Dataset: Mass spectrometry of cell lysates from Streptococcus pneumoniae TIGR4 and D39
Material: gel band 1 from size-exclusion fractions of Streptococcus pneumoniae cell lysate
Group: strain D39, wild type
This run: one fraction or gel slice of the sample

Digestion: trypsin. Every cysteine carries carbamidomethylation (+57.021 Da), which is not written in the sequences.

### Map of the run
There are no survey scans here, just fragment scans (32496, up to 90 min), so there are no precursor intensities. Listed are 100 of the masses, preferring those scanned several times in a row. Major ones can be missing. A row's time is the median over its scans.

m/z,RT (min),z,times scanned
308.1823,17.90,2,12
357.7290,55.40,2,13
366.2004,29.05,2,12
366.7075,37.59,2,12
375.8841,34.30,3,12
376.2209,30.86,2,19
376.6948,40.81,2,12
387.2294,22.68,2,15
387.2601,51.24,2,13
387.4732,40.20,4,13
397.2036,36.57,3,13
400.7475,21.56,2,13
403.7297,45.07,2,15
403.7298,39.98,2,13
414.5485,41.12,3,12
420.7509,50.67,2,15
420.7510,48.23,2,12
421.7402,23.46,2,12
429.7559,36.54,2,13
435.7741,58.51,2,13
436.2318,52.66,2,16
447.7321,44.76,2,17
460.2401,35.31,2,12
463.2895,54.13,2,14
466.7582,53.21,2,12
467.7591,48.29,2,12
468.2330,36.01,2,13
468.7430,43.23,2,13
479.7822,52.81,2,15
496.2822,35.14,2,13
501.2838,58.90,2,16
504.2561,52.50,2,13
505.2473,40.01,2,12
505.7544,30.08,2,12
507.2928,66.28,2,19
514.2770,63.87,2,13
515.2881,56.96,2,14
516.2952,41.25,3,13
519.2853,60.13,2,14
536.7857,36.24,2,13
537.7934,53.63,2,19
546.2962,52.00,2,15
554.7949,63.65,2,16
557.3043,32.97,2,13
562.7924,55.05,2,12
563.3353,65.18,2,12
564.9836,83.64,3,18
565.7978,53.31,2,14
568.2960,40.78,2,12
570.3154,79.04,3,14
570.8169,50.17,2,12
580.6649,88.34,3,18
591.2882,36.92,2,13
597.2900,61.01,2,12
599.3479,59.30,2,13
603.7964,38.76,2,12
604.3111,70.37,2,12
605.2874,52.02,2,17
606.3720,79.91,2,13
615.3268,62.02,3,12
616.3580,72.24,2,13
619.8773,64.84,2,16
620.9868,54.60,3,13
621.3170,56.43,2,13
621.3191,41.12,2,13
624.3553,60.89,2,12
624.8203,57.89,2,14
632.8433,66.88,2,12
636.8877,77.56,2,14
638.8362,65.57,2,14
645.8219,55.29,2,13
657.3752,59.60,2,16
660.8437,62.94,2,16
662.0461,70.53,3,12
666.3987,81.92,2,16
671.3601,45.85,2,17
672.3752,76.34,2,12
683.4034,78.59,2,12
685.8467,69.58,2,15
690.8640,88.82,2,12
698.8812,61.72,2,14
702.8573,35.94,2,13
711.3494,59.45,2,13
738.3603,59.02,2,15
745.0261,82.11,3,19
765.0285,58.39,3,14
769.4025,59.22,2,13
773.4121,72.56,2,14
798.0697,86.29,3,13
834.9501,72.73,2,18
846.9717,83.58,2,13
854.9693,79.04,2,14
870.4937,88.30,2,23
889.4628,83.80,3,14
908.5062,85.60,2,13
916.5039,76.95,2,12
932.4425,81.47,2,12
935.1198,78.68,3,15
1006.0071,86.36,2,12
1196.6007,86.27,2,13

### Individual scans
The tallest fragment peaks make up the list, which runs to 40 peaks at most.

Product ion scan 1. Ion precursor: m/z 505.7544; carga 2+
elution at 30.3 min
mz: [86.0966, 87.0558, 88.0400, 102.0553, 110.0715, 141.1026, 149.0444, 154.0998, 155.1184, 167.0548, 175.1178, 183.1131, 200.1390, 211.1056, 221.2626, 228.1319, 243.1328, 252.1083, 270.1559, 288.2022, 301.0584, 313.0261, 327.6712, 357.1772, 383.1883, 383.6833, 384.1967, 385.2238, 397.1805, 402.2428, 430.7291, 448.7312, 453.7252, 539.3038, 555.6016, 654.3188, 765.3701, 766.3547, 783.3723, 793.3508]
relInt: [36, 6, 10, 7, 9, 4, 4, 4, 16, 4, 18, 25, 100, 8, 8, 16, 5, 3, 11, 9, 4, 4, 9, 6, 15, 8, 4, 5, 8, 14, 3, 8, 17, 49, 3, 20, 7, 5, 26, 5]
Ion assignments: 200.14 -> a2 | 539.30 -> y4 | 86.10 -> imm. L/I | 783.37 -> y6 | 654.32 -> y5 | 175.12 -> y1 | 228.13 -> b2 | 383.19 -> y6-H2O²⁺ | 402.24 -> y3 | 270.16 -> y4²⁺ | 88.04 -> imm. D | 327.67 -> y5²⁺ | 288.20 -> y2 | 110.07 -> imm. H | 383.68 -> y6-NH3²⁺ | 211.11 -> b2-NH3 | 448.73 -> y7²⁺ | 102.06 -> imm. E | 765.37 -> y6-H2O | 357.18 -> b3 | 87.06 -> a1 | 766.35 -> y6-NH3 | 243.13 -> internal LE | 385.22 -> y3-NH3 | 252.11 -> internal HN
Best hit: NLEDHNIR
Reliability: 99%
From: NADH oxidase (nox, A0A0H2UQZ4)

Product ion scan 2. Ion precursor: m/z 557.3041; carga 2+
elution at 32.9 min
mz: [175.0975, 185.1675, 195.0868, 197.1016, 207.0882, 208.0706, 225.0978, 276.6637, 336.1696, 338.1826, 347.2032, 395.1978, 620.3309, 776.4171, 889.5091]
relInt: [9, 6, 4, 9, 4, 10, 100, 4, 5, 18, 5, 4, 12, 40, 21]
Ion assignments: 225.10 -> b2 | 776.42 -> y8 | 889.51 -> y9 | 338.18 -> b3 | 620.33 -> y6 | 197.10 -> a2 | 347.20 -> y3 | 207.09 -> b2-H2O | 395.20 -> b4
Best hit: SHIGVTATATR
Reliability: 99%
From: Aspartokinase (SPD_0377, A0A0H2ZN74)

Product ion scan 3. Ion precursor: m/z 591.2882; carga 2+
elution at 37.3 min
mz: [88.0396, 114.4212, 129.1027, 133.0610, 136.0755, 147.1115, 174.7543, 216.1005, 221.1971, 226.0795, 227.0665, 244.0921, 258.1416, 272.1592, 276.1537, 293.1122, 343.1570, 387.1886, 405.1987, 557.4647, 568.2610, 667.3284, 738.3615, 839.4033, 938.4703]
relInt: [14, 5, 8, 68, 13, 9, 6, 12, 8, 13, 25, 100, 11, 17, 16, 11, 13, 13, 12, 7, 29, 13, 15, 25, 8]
Ion assignments: 244.09 -> b2 | 568.26 -> y4 | 227.07 -> b2-NH3 | 839.40 -> y7 | 272.16 -> internal VTA | 276.15 -> y2 | 738.36 -> y6 | 88.04 -> a1 | 667.33 -> y5 | 226.08 -> b2-H2O | 136.08 -> imm. Y | 387.19 -> y3-H2O | 343.16 -> b3 | 216.10 -> a2 | 405.20 -> y3 | 258.14 -> y2-H2O | 293.11 -> internal YE | 147.11 -> y1 | 938.47 -> y8 | 129.10 -> y1-H2O
Best hit: DQVTAVYEEK
Reliability: 99%
From: Polyribonucleotide nucleotidyltransferase (pnp, Q97S28)

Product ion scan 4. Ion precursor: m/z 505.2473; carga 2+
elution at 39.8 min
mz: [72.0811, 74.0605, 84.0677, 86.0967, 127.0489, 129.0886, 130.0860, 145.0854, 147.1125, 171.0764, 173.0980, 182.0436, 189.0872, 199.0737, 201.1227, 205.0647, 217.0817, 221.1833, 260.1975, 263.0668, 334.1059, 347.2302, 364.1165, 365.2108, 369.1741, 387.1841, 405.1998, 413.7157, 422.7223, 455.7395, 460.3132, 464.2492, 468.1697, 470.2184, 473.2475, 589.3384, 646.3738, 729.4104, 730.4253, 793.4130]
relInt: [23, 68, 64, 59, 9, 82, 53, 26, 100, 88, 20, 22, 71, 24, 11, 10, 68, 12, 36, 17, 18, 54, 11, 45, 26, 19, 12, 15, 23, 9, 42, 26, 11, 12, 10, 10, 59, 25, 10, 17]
Ion assignments: 147.11 -> y1 | 189.09 -> a2 | 217.08 -> b2 | 74.06 -> a1 | 86.10 -> imm. L/I | 646.37 -> y6 | 347.23 -> y3 | 130.09 -> y1-NH3 | 460.31 -> y4 | 260.20 -> y2 | 729.41 -> y7-CH4SO | 199.07 -> b2-H2O | 387.18 -> internal GELS | 334.11 -> internal M[+15.9949]GE | 793.41 -> y7 | 201.12 -> internal LS | 364.12 -> b3 | 205.06 -> internal M[+15.9949]G | 473.25 -> precursor-CH4SO²⁺
Best hit: TDM[+15.9949]GELSIK
Reliability: 99%
From: Lysine--tRNA ligase (lysS, Q04LI2)

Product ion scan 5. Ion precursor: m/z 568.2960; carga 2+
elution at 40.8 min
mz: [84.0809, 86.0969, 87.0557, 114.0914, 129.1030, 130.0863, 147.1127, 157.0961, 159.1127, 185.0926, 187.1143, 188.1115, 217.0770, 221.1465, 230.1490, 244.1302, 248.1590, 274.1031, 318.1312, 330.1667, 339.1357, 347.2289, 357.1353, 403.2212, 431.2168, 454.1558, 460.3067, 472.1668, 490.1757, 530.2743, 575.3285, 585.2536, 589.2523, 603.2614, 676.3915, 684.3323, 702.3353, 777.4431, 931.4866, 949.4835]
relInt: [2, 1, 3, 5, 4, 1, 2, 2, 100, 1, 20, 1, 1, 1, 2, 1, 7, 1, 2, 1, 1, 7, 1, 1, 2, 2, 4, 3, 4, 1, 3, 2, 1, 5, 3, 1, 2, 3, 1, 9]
Ion assignments: 159.11 -> a2 | 949.48 -> y9 | 248.16 -> y2 | 347.23 -> y3 | 129.10 -> y1-H2O | 460.31 -> y4 | 676.39 -> y6 | 777.44 -> y7 | 575.33 -> y5 | 147.11 -> y1 | 318.13 -> internal DTT | 157.10 -> internal VG | 84.08 -> imm. K-NH3 | 230.15 -> y2-H2O | 431.22 -> internal TTDI | 244.13 -> b3 | 330.17 -> internal TDI | 130.09 -> y1-NH3 | 931.49 -> y9-H2O | 274.10 -> internal GDT | 86.10 -> imm. L/I
Best hit: SVGDTTDIVTK
Reliability: 99%
From: Histidine--tRNA ligase (hisS, Q04I50)

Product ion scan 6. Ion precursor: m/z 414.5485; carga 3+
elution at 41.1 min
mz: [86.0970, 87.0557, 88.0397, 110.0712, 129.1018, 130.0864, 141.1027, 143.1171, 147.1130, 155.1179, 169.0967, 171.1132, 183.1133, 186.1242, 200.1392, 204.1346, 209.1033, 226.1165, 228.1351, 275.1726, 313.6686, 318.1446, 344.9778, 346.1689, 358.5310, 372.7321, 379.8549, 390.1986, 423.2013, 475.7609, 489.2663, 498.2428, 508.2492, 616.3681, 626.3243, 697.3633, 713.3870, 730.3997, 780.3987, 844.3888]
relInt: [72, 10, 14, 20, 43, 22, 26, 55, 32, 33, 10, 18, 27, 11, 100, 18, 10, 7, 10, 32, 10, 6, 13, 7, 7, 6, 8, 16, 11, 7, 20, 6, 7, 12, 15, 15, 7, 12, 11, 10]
Ion assignments: 200.14 -> a2 | 86.10 -> imm. L/I | 143.12 -> internal IG-CO | 129.10 -> y1-H2O | 147.11 -> y1 | 275.17 -> y3 | 130.09 -> y1-NH3 | 110.07 -> imm. H | 489.27 -> y5 | 171.11 -> internal IG | 204.13 -> y2 | 390.20 -> y4 | 697.36 -> y7 | 626.32 -> y6 | 88.04 -> imm. D | 780.40 -> y8-CH4SO | 186.12 -> y2-H2O | 423.20 -> internal AHVD | 209.10 -> internal AH | 313.67 -> y6²⁺ | 844.39 -> y8 | 228.14 -> b2 | 87.06 -> a1
Best hit: NIGIM[+15.9949]AHVDAGK
Reliability: 99%
From: Elongation factor G (fusA, Q04MH7)

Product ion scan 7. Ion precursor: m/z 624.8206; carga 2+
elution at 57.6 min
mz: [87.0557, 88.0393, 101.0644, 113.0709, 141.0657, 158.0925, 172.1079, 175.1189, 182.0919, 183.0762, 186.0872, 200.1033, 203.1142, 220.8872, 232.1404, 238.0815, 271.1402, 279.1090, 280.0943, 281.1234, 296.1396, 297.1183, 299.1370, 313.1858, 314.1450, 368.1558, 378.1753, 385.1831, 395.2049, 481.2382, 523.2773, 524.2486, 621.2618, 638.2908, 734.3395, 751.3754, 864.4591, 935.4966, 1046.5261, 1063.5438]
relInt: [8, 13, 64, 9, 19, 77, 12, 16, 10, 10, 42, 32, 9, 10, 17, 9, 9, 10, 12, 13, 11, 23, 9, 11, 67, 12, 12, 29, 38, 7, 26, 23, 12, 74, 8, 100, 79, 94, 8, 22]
Ion assignments: 751.38 -> y6 | 935.50 -> y8 | 864.46 -> y7 | 158.09 -> a2 | 638.29 -> y5 | 314.15 -> b3 | 186.09 -> b2 | 395.20 -> y3 | 200.10 -> internal AQ | 385.18 -> b4 | 523.28 -> y9-H2O²⁺ | 297.12 -> b3-NH3 | 524.25 -> y4 | 1063.54 -> y9 | 232.14 -> y2 | 175.12 -> y1 | 378.18 -> y3-NH3 | 621.26 -> y5-NH3 | 172.11 -> internal AQ-CO | 368.16 -> b4-NH3 | 313.19 -> internal QAL | 296.14 -> b3-H2O | 271.14 -> internal AQA | 1046.53 -> y9-NH3 | 734.34 -> y6-NH3 | 87.06 -> a1 | 481.24 -> b5-NH3
Best hit: NAQALLNEYGR
Reliability: 99%
From: Pyruvate kinase (pyk, A0A0H2ZQE0)

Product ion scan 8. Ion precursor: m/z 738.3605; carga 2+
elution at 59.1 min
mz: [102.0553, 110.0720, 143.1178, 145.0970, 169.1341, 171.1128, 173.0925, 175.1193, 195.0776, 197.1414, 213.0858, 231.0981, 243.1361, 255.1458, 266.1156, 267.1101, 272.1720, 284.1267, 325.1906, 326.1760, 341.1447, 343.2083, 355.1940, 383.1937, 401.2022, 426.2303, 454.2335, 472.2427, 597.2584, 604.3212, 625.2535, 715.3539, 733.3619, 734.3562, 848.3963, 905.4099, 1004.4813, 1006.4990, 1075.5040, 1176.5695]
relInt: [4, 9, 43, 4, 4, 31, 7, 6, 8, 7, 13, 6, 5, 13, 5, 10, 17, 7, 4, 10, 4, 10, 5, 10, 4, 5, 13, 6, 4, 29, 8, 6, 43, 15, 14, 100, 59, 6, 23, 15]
Ion assignments: 905.41 -> y9 | 1004.48 -> y10 | 143.12 -> a2 | 733.36 -> y7 | 171.11 -> b2 | 604.32 -> y6 | 1075.50 -> y11 | 272.17 -> y2 | 1176.57 -> y12 | 848.40 -> y8 | 255.15 -> y2-NH3 | 454.23 -> b5-H2O | 213.09 -> internal ET-H2O | 343.21 -> y3 | 383.19 -> b4-H2O | 173.09 -> internal TA | 175.12 -> y1 | 472.24 -> b5 | 231.10 -> internal ET | 715.35 -> y7-H2O | 243.14 -> internal LE | 401.20 -> b4 | 102.06 -> imm. E | 145.10 -> internal TA-CO
Best hit: GLETAVGDEGGFAPR
Reliability: 99%
From: Enolase (eno, Q04KG2)

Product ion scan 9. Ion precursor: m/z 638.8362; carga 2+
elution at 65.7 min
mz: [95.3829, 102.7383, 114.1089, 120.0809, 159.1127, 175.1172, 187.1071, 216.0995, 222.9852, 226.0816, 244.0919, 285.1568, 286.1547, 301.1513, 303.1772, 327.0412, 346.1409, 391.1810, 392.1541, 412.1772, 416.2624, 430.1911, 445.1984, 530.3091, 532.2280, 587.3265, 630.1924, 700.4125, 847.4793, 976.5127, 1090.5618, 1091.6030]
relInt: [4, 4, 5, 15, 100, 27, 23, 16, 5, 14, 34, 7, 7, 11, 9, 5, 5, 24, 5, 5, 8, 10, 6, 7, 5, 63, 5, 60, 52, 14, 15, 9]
Ion assignments: 159.11 -> a2 | 587.33 -> y5 | 700.41 -> y6 | 847.48 -> y7 | 244.09 -> internal NE | 175.12 -> y1 | 187.11 -> b2 | 216.10 -> internal NE-CO | 1090.56 -> y9 | 120.08 -> imm. F | 226.08 -> internal NE-H2O | 976.51 -> y8 | 301.15 -> b3 | 430.19 -> b4 | 303.18 -> y2 | 416.26 -> y3 | 286.15 -> y2-NH3 | 285.16 -> internal LGN | 530.31 -> y4 | 412.18 -> b4-H2O
Best hit: SVNEFLGNLQR
Reliability: 99%
From: Trigger factor (tig, Q04M73)

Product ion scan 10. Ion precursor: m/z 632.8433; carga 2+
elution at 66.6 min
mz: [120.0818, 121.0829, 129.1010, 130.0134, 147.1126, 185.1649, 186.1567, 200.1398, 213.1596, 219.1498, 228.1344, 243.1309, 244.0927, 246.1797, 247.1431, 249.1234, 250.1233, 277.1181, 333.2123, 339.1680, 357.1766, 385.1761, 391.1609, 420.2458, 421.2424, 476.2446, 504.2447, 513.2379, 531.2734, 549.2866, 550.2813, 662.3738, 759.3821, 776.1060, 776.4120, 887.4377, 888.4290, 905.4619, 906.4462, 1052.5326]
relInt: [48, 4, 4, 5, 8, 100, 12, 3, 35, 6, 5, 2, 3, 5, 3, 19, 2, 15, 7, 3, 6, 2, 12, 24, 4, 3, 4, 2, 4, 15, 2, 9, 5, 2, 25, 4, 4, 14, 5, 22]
Ion assignments: 185.16 -> a2 | 120.08 -> imm. F | 213.16 -> b2 | 776.41 -> y7 | 420.25 -> y4 | 1052.53 -> y9 | 249.12 -> internal FE-CO | 277.12 -> internal FE | 549.29 -> y5 | 905.46 -> y8 | 391.16 -> internal FEN | 662.37 -> y6 | 147.11 -> y1 | 333.21 -> y3 | 357.18 -> internal ENL | 219.15 -> internal VF-CO | 246.18 -> y2 | 759.38 -> y7-NH3 | 228.13 -> internal NL | 888.43 -> y8-NH3 | 129.10 -> y1-H2O | 504.24 -> internal FENL | 531.27 -> y5-H2O | 887.44 -> y8-H2O | 339.17 -> internal ENL-H2O | 200.14 -> internal NL-CO | 244.09 -> internal EN | 247.14 -> internal VF
Best hit: LVFENLESSVK
Reliability: 99%
From: Aldehyde-alcohol dehydrogenase (adhE, A0A0H2ZM56)

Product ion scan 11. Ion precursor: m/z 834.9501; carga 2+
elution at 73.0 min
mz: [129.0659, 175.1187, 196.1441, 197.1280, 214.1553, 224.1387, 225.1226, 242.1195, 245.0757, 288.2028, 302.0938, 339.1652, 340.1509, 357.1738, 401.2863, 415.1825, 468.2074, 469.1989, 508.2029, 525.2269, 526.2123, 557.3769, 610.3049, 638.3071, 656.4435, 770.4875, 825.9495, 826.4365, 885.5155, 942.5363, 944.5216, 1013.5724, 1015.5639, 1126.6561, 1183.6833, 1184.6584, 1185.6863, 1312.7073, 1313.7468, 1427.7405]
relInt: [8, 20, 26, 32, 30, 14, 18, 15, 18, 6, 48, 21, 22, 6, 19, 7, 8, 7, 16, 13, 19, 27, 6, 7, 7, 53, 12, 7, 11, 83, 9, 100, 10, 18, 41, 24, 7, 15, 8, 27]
Ion assignments: 1013.57 -> y10 | 942.54 -> y9 | 770.49 -> y7 | 1183.68 -> y12 | 214.16 -> a2 | 557.38 -> y5 | 1427.74 -> y14 | 340.15 -> b3-NH3 | 339.17 -> b3-H2O | 175.12 -> y1 | 526.21 -> b5-NH3 | 401.29 -> y3 | 1126.66 -> y11 | 225.12 -> b2-NH3 | 245.08 -> internal DE | 224.14 -> b2-H2O | 525.23 -> b5-H2O | 825.95 -> precursor-H2O²⁺ | 885.52 -> y8 | 468.21 -> b4-H2O | 129.07 -> internal AG | 826.44 -> precursor-NH3²⁺ | 656.44 -> y6 | 638.31 -> b6-H2O | 415.18 -> internal LDEG | 288.20 -> y2 | 357.17 -> b3
Best hit: QLDEGLAGDNVGVLLR
Reliability: 99%
From: Elongation factor Tu (tuf, Q04N79)

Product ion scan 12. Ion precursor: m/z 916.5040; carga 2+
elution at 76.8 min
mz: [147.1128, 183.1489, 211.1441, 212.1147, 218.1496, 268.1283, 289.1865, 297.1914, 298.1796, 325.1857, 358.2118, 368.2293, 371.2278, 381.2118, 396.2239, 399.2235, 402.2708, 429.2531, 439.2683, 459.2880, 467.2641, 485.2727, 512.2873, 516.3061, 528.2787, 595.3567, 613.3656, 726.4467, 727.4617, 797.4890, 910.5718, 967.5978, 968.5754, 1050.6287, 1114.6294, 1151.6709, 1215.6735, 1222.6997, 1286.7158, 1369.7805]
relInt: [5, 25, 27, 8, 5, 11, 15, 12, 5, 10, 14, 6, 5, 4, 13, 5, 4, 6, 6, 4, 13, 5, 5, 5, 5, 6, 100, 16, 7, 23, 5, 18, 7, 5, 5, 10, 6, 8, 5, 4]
Ion assignments: 613.37 -> y7 | 211.14 -> internal PL | 183.15 -> internal PL-CO | 797.49 -> y9 | 967.60 -> y11 | 726.45 -> y8 | 289.19 -> y3 | 358.21 -> internal PLF | 467.26 -> internal PGGIAA | 396.22 -> internal PGGIA | 268.13 -> b3-H2O | 325.19 -> internal LPGG | 1151.67 -> y13-CH4SO | 1215.67 -> y13 | 371.23 -> a4 | 399.22 -> b4 | 218.15 -> y2 | 1050.63 -> y12-CH4SO | 147.11 -> y1 | 910.57 -> y10 | 1286.72 -> y14 | 528.28 -> b5-H2O | 1114.63 -> y12 | 381.21 -> b4-H2O | 1369.78 -> y15-CH4SO | 402.27 -> y4 | 459.29 -> y5
Best hit: TSPLFATM[+15.9949]GIALPGGIAAK
Reliability: 99%
From: Pyruvate oxidase (spxB, Q54970)

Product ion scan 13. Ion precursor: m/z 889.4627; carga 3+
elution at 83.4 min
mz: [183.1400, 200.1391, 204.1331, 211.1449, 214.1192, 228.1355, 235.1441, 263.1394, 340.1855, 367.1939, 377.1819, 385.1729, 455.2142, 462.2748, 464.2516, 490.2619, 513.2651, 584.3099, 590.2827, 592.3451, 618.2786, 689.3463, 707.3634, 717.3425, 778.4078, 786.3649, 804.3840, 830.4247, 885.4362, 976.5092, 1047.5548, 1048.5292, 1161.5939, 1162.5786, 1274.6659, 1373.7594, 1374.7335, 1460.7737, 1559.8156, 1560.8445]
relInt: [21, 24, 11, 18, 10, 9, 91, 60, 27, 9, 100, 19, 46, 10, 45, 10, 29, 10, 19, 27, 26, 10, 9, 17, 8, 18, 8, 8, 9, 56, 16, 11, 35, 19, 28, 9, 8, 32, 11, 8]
Ion assignments: 377.18 -> b3 | 235.14 -> a2 | 263.14 -> b2 | 976.51 -> y9 | 455.21 -> internal PLED | 464.25 -> y4 | 1161.59 -> y11 | 1460.77 -> y14 | 513.27 -> internal PTADK | 1274.67 -> y12 | 340.19 -> internal PLE | 592.35 -> y5 | 618.28 -> internal PLEDY | 200.14 -> internal NL-CO | 385.17 -> internal PTAD | 211.14 -> internal LP | 717.34 -> internal PLEDYV | 1047.55 -> y10 | 204.13 -> y2 | 1559.82 -> y15 | 214.12 -> internal VN | 490.26 -> b4 | 228.14 -> internal NL | 367.19 -> y3 | 1373.76 -> y13 | 707.36 -> y6 | 778.41 -> y7
Best hit: YVNLPLEDYVSVINAPTADKPYGK
Reliability: 99%
From: Aminopeptidase (pepC, A0A0H2ZR44)

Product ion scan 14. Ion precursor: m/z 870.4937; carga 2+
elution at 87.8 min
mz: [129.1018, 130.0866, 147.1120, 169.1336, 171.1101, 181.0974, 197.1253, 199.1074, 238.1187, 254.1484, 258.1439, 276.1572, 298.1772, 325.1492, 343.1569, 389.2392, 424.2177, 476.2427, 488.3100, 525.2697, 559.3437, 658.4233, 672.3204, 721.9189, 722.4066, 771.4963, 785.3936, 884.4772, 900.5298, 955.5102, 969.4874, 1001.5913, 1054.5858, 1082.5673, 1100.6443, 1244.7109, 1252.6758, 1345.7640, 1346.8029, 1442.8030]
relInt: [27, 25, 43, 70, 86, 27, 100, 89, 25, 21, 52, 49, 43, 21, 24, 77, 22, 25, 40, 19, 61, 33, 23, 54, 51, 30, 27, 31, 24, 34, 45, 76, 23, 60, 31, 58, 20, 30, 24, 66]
Ion assignments: 197.13 -> b2 | 199.11 -> internal PT | 389.24 -> y3 | 1001.59 -> y9 | 169.13 -> a2 | 1442.80 -> y14 | 559.34 -> y5 | 1082.57 -> b11 | 1244.71 -> y12 | 721.92 -> y14²⁺ | 258.14 -> y2-H2O | 276.16 -> y2 | 969.49 -> b10 | 298.18 -> b3 | 147.11 -> y1 | 488.31 -> y4 | 658.42 -> y6 | 1100.64 -> y10 | 771.50 -> y7 | 1345.76 -> y13 | 129.10 -> y1-H2O | 181.10 -> internal PT-H2O | 130.09 -> y1-NH3 | 900.53 -> y8 | 1252.68 -> b13
Best hit: VPTPTGSVTELVAVLEK
Reliability: 99%
From: Glyceraldehyde-3-phosphate dehydrogenase (gap, A0A0H2ZNS0)

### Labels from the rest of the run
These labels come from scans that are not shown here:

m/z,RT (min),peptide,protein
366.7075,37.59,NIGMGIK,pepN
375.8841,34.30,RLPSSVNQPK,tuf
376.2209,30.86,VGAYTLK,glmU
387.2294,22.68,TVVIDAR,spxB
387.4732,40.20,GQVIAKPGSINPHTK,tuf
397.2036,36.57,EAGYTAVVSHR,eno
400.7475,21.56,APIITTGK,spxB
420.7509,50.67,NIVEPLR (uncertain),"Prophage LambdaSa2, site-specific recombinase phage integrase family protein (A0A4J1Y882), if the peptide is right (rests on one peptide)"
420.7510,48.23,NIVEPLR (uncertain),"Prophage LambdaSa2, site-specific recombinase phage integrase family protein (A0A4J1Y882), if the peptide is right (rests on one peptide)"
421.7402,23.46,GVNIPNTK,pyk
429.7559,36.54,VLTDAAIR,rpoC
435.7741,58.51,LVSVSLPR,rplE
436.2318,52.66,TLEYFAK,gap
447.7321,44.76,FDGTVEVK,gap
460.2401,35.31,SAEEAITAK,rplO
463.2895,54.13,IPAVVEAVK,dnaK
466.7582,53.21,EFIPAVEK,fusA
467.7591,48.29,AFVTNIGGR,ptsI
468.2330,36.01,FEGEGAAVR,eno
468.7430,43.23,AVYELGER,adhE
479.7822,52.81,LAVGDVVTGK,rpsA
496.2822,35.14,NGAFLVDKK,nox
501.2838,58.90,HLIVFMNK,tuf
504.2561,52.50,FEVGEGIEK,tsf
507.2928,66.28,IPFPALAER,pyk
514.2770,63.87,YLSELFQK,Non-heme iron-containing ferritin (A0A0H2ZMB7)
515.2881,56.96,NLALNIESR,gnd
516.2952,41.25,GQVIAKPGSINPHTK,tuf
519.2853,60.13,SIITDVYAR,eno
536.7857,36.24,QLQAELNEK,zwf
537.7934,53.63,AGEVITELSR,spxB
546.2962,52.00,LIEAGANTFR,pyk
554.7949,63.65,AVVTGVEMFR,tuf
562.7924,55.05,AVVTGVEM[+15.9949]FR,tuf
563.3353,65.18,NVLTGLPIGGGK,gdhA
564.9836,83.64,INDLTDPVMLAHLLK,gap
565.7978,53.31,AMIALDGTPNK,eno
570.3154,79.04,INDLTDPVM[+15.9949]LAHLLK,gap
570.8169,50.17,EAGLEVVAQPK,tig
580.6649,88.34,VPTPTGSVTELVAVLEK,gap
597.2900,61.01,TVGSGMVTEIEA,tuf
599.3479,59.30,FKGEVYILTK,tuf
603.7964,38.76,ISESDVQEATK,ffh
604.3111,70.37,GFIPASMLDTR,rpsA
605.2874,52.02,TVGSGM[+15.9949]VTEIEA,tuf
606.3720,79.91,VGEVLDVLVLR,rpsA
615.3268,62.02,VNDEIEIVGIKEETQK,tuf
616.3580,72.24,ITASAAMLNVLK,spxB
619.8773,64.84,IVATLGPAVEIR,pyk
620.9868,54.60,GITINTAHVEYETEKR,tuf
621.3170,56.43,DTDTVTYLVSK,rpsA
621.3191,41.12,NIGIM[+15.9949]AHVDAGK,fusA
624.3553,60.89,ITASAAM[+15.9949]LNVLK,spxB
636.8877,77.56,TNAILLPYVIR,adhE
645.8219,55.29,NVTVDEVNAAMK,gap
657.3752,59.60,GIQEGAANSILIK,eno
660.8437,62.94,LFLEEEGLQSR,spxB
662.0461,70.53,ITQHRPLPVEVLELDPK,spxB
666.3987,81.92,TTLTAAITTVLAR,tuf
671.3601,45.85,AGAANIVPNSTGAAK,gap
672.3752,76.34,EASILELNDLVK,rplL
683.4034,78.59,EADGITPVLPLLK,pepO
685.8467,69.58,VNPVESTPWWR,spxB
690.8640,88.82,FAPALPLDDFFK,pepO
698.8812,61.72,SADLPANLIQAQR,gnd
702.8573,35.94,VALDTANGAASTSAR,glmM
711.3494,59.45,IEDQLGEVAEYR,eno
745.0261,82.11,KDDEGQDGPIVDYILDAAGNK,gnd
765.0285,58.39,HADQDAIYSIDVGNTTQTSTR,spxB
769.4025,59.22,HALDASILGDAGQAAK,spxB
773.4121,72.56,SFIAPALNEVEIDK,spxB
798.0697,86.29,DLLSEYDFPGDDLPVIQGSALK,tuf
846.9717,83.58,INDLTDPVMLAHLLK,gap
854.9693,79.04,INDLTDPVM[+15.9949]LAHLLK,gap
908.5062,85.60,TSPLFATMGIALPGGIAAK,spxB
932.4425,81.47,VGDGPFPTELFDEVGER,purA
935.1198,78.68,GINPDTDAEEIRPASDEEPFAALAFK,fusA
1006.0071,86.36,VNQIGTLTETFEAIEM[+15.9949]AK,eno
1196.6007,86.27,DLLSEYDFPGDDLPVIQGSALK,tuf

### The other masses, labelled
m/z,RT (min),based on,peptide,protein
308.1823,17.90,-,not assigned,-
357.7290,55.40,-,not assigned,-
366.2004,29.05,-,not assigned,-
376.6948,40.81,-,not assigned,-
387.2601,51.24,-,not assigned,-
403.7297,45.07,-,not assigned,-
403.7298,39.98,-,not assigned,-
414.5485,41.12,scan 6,NIGIM[+15.9949]AHVDAGK,fusA
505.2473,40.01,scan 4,TDM[+15.9949]GELSIK,lysS
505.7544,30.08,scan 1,NLEDHNIR,nox
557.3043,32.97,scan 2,SHIGVTATATR,Aspartokinase (A0A0H2ZN74)
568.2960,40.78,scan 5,SVGDTTDIVTK,hisS
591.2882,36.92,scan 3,DQVTAVYEEK,pnp
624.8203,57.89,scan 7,NAQALLNEYGR,pyk
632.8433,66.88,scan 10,LVFENLESSVK,adhE
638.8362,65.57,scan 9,SVNEFLGNLQR,tig
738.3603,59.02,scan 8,GLETAVGDEGGFAPR,eno
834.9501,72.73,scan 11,QLDEGLAGDNVGVLLR,tuf
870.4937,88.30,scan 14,VPTPTGSVTELVAVLEK,gap
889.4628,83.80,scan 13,YVNLPLEDYVSVINAPTADKPYGK,pepC
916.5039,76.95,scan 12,TSPLFATM[+15.9949]GIALPGGIAAK,spxB

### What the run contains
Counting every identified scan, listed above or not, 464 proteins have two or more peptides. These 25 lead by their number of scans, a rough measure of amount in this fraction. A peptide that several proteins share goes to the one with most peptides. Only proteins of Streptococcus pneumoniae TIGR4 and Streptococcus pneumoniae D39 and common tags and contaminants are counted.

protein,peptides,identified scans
"Elongation factor Tu (tuf, Q04N79)",29,697
"Pyruvate oxidase (spxB, Q54970)",36,547
"Enolase (eno, Q04KG2)",29,483
"Pyruvate kinase (pyk, A0A0H2ZQE0)",32,482
"Elongation factor G (fusA, Q04MH7)",37,470
"Glyceraldehyde-3-phosphate dehydrogenase (gap, A0A0H2ZNS0)",21,457
"Small ribosomal subunit protein bS1 (rpsA, Q8CWR9)",23,399
"Chaperone protein DnaK (dnaK, P95829)",39,305
"DNA-directed RNA polymerase subunit beta' (rpoC, Q04IK7)",66,288
"Aldehyde-alcohol dehydrogenase (adhE, A0A0H2ZM56)",41,283
"NADH oxidase (nox, A0A0H2UQZ4)",21,276
"Aminopeptidase (pepN, A0A0H2ZN13)",38,252
"Chaperonin GroEL (groEL, Q04IQ3)",31,249
"6-phosphogluconate dehydrogenase, decarboxylating (gnd, A0A0H2ZLA5)",22,248
"Glucose-6-phosphate isomerase (pgi, Q04IA2)",29,247
"DNA-directed RNA polymerase subunit beta (rpoB, Q97NQ7)",61,245
"Elongation factor Ts (tsf, Q04HW4)",21,244
"PTS system mannose-specific EIIAB component (manL, A0A0H2ZLY8)",19,223
"Phosphoenolpyruvate-protein phosphotransferase (ptsI, A0A0H2ZMY1)",25,221
"Trigger factor (tig, Q04M73)",29,220
"Probable transketolase (tkt, P22976)",31,217
"Phosphoglucomutase (pgm, A0A0H2ZN08)",31,208
"Glutamine synthetase (glnA, A0A0H2ZNI4)",23,205
"Glutamate dehydrogenase (gdhA, A0A0H2UQJ7)",23,198
"Lysine--tRNA ligase (lysS, Q04LI2)",35,189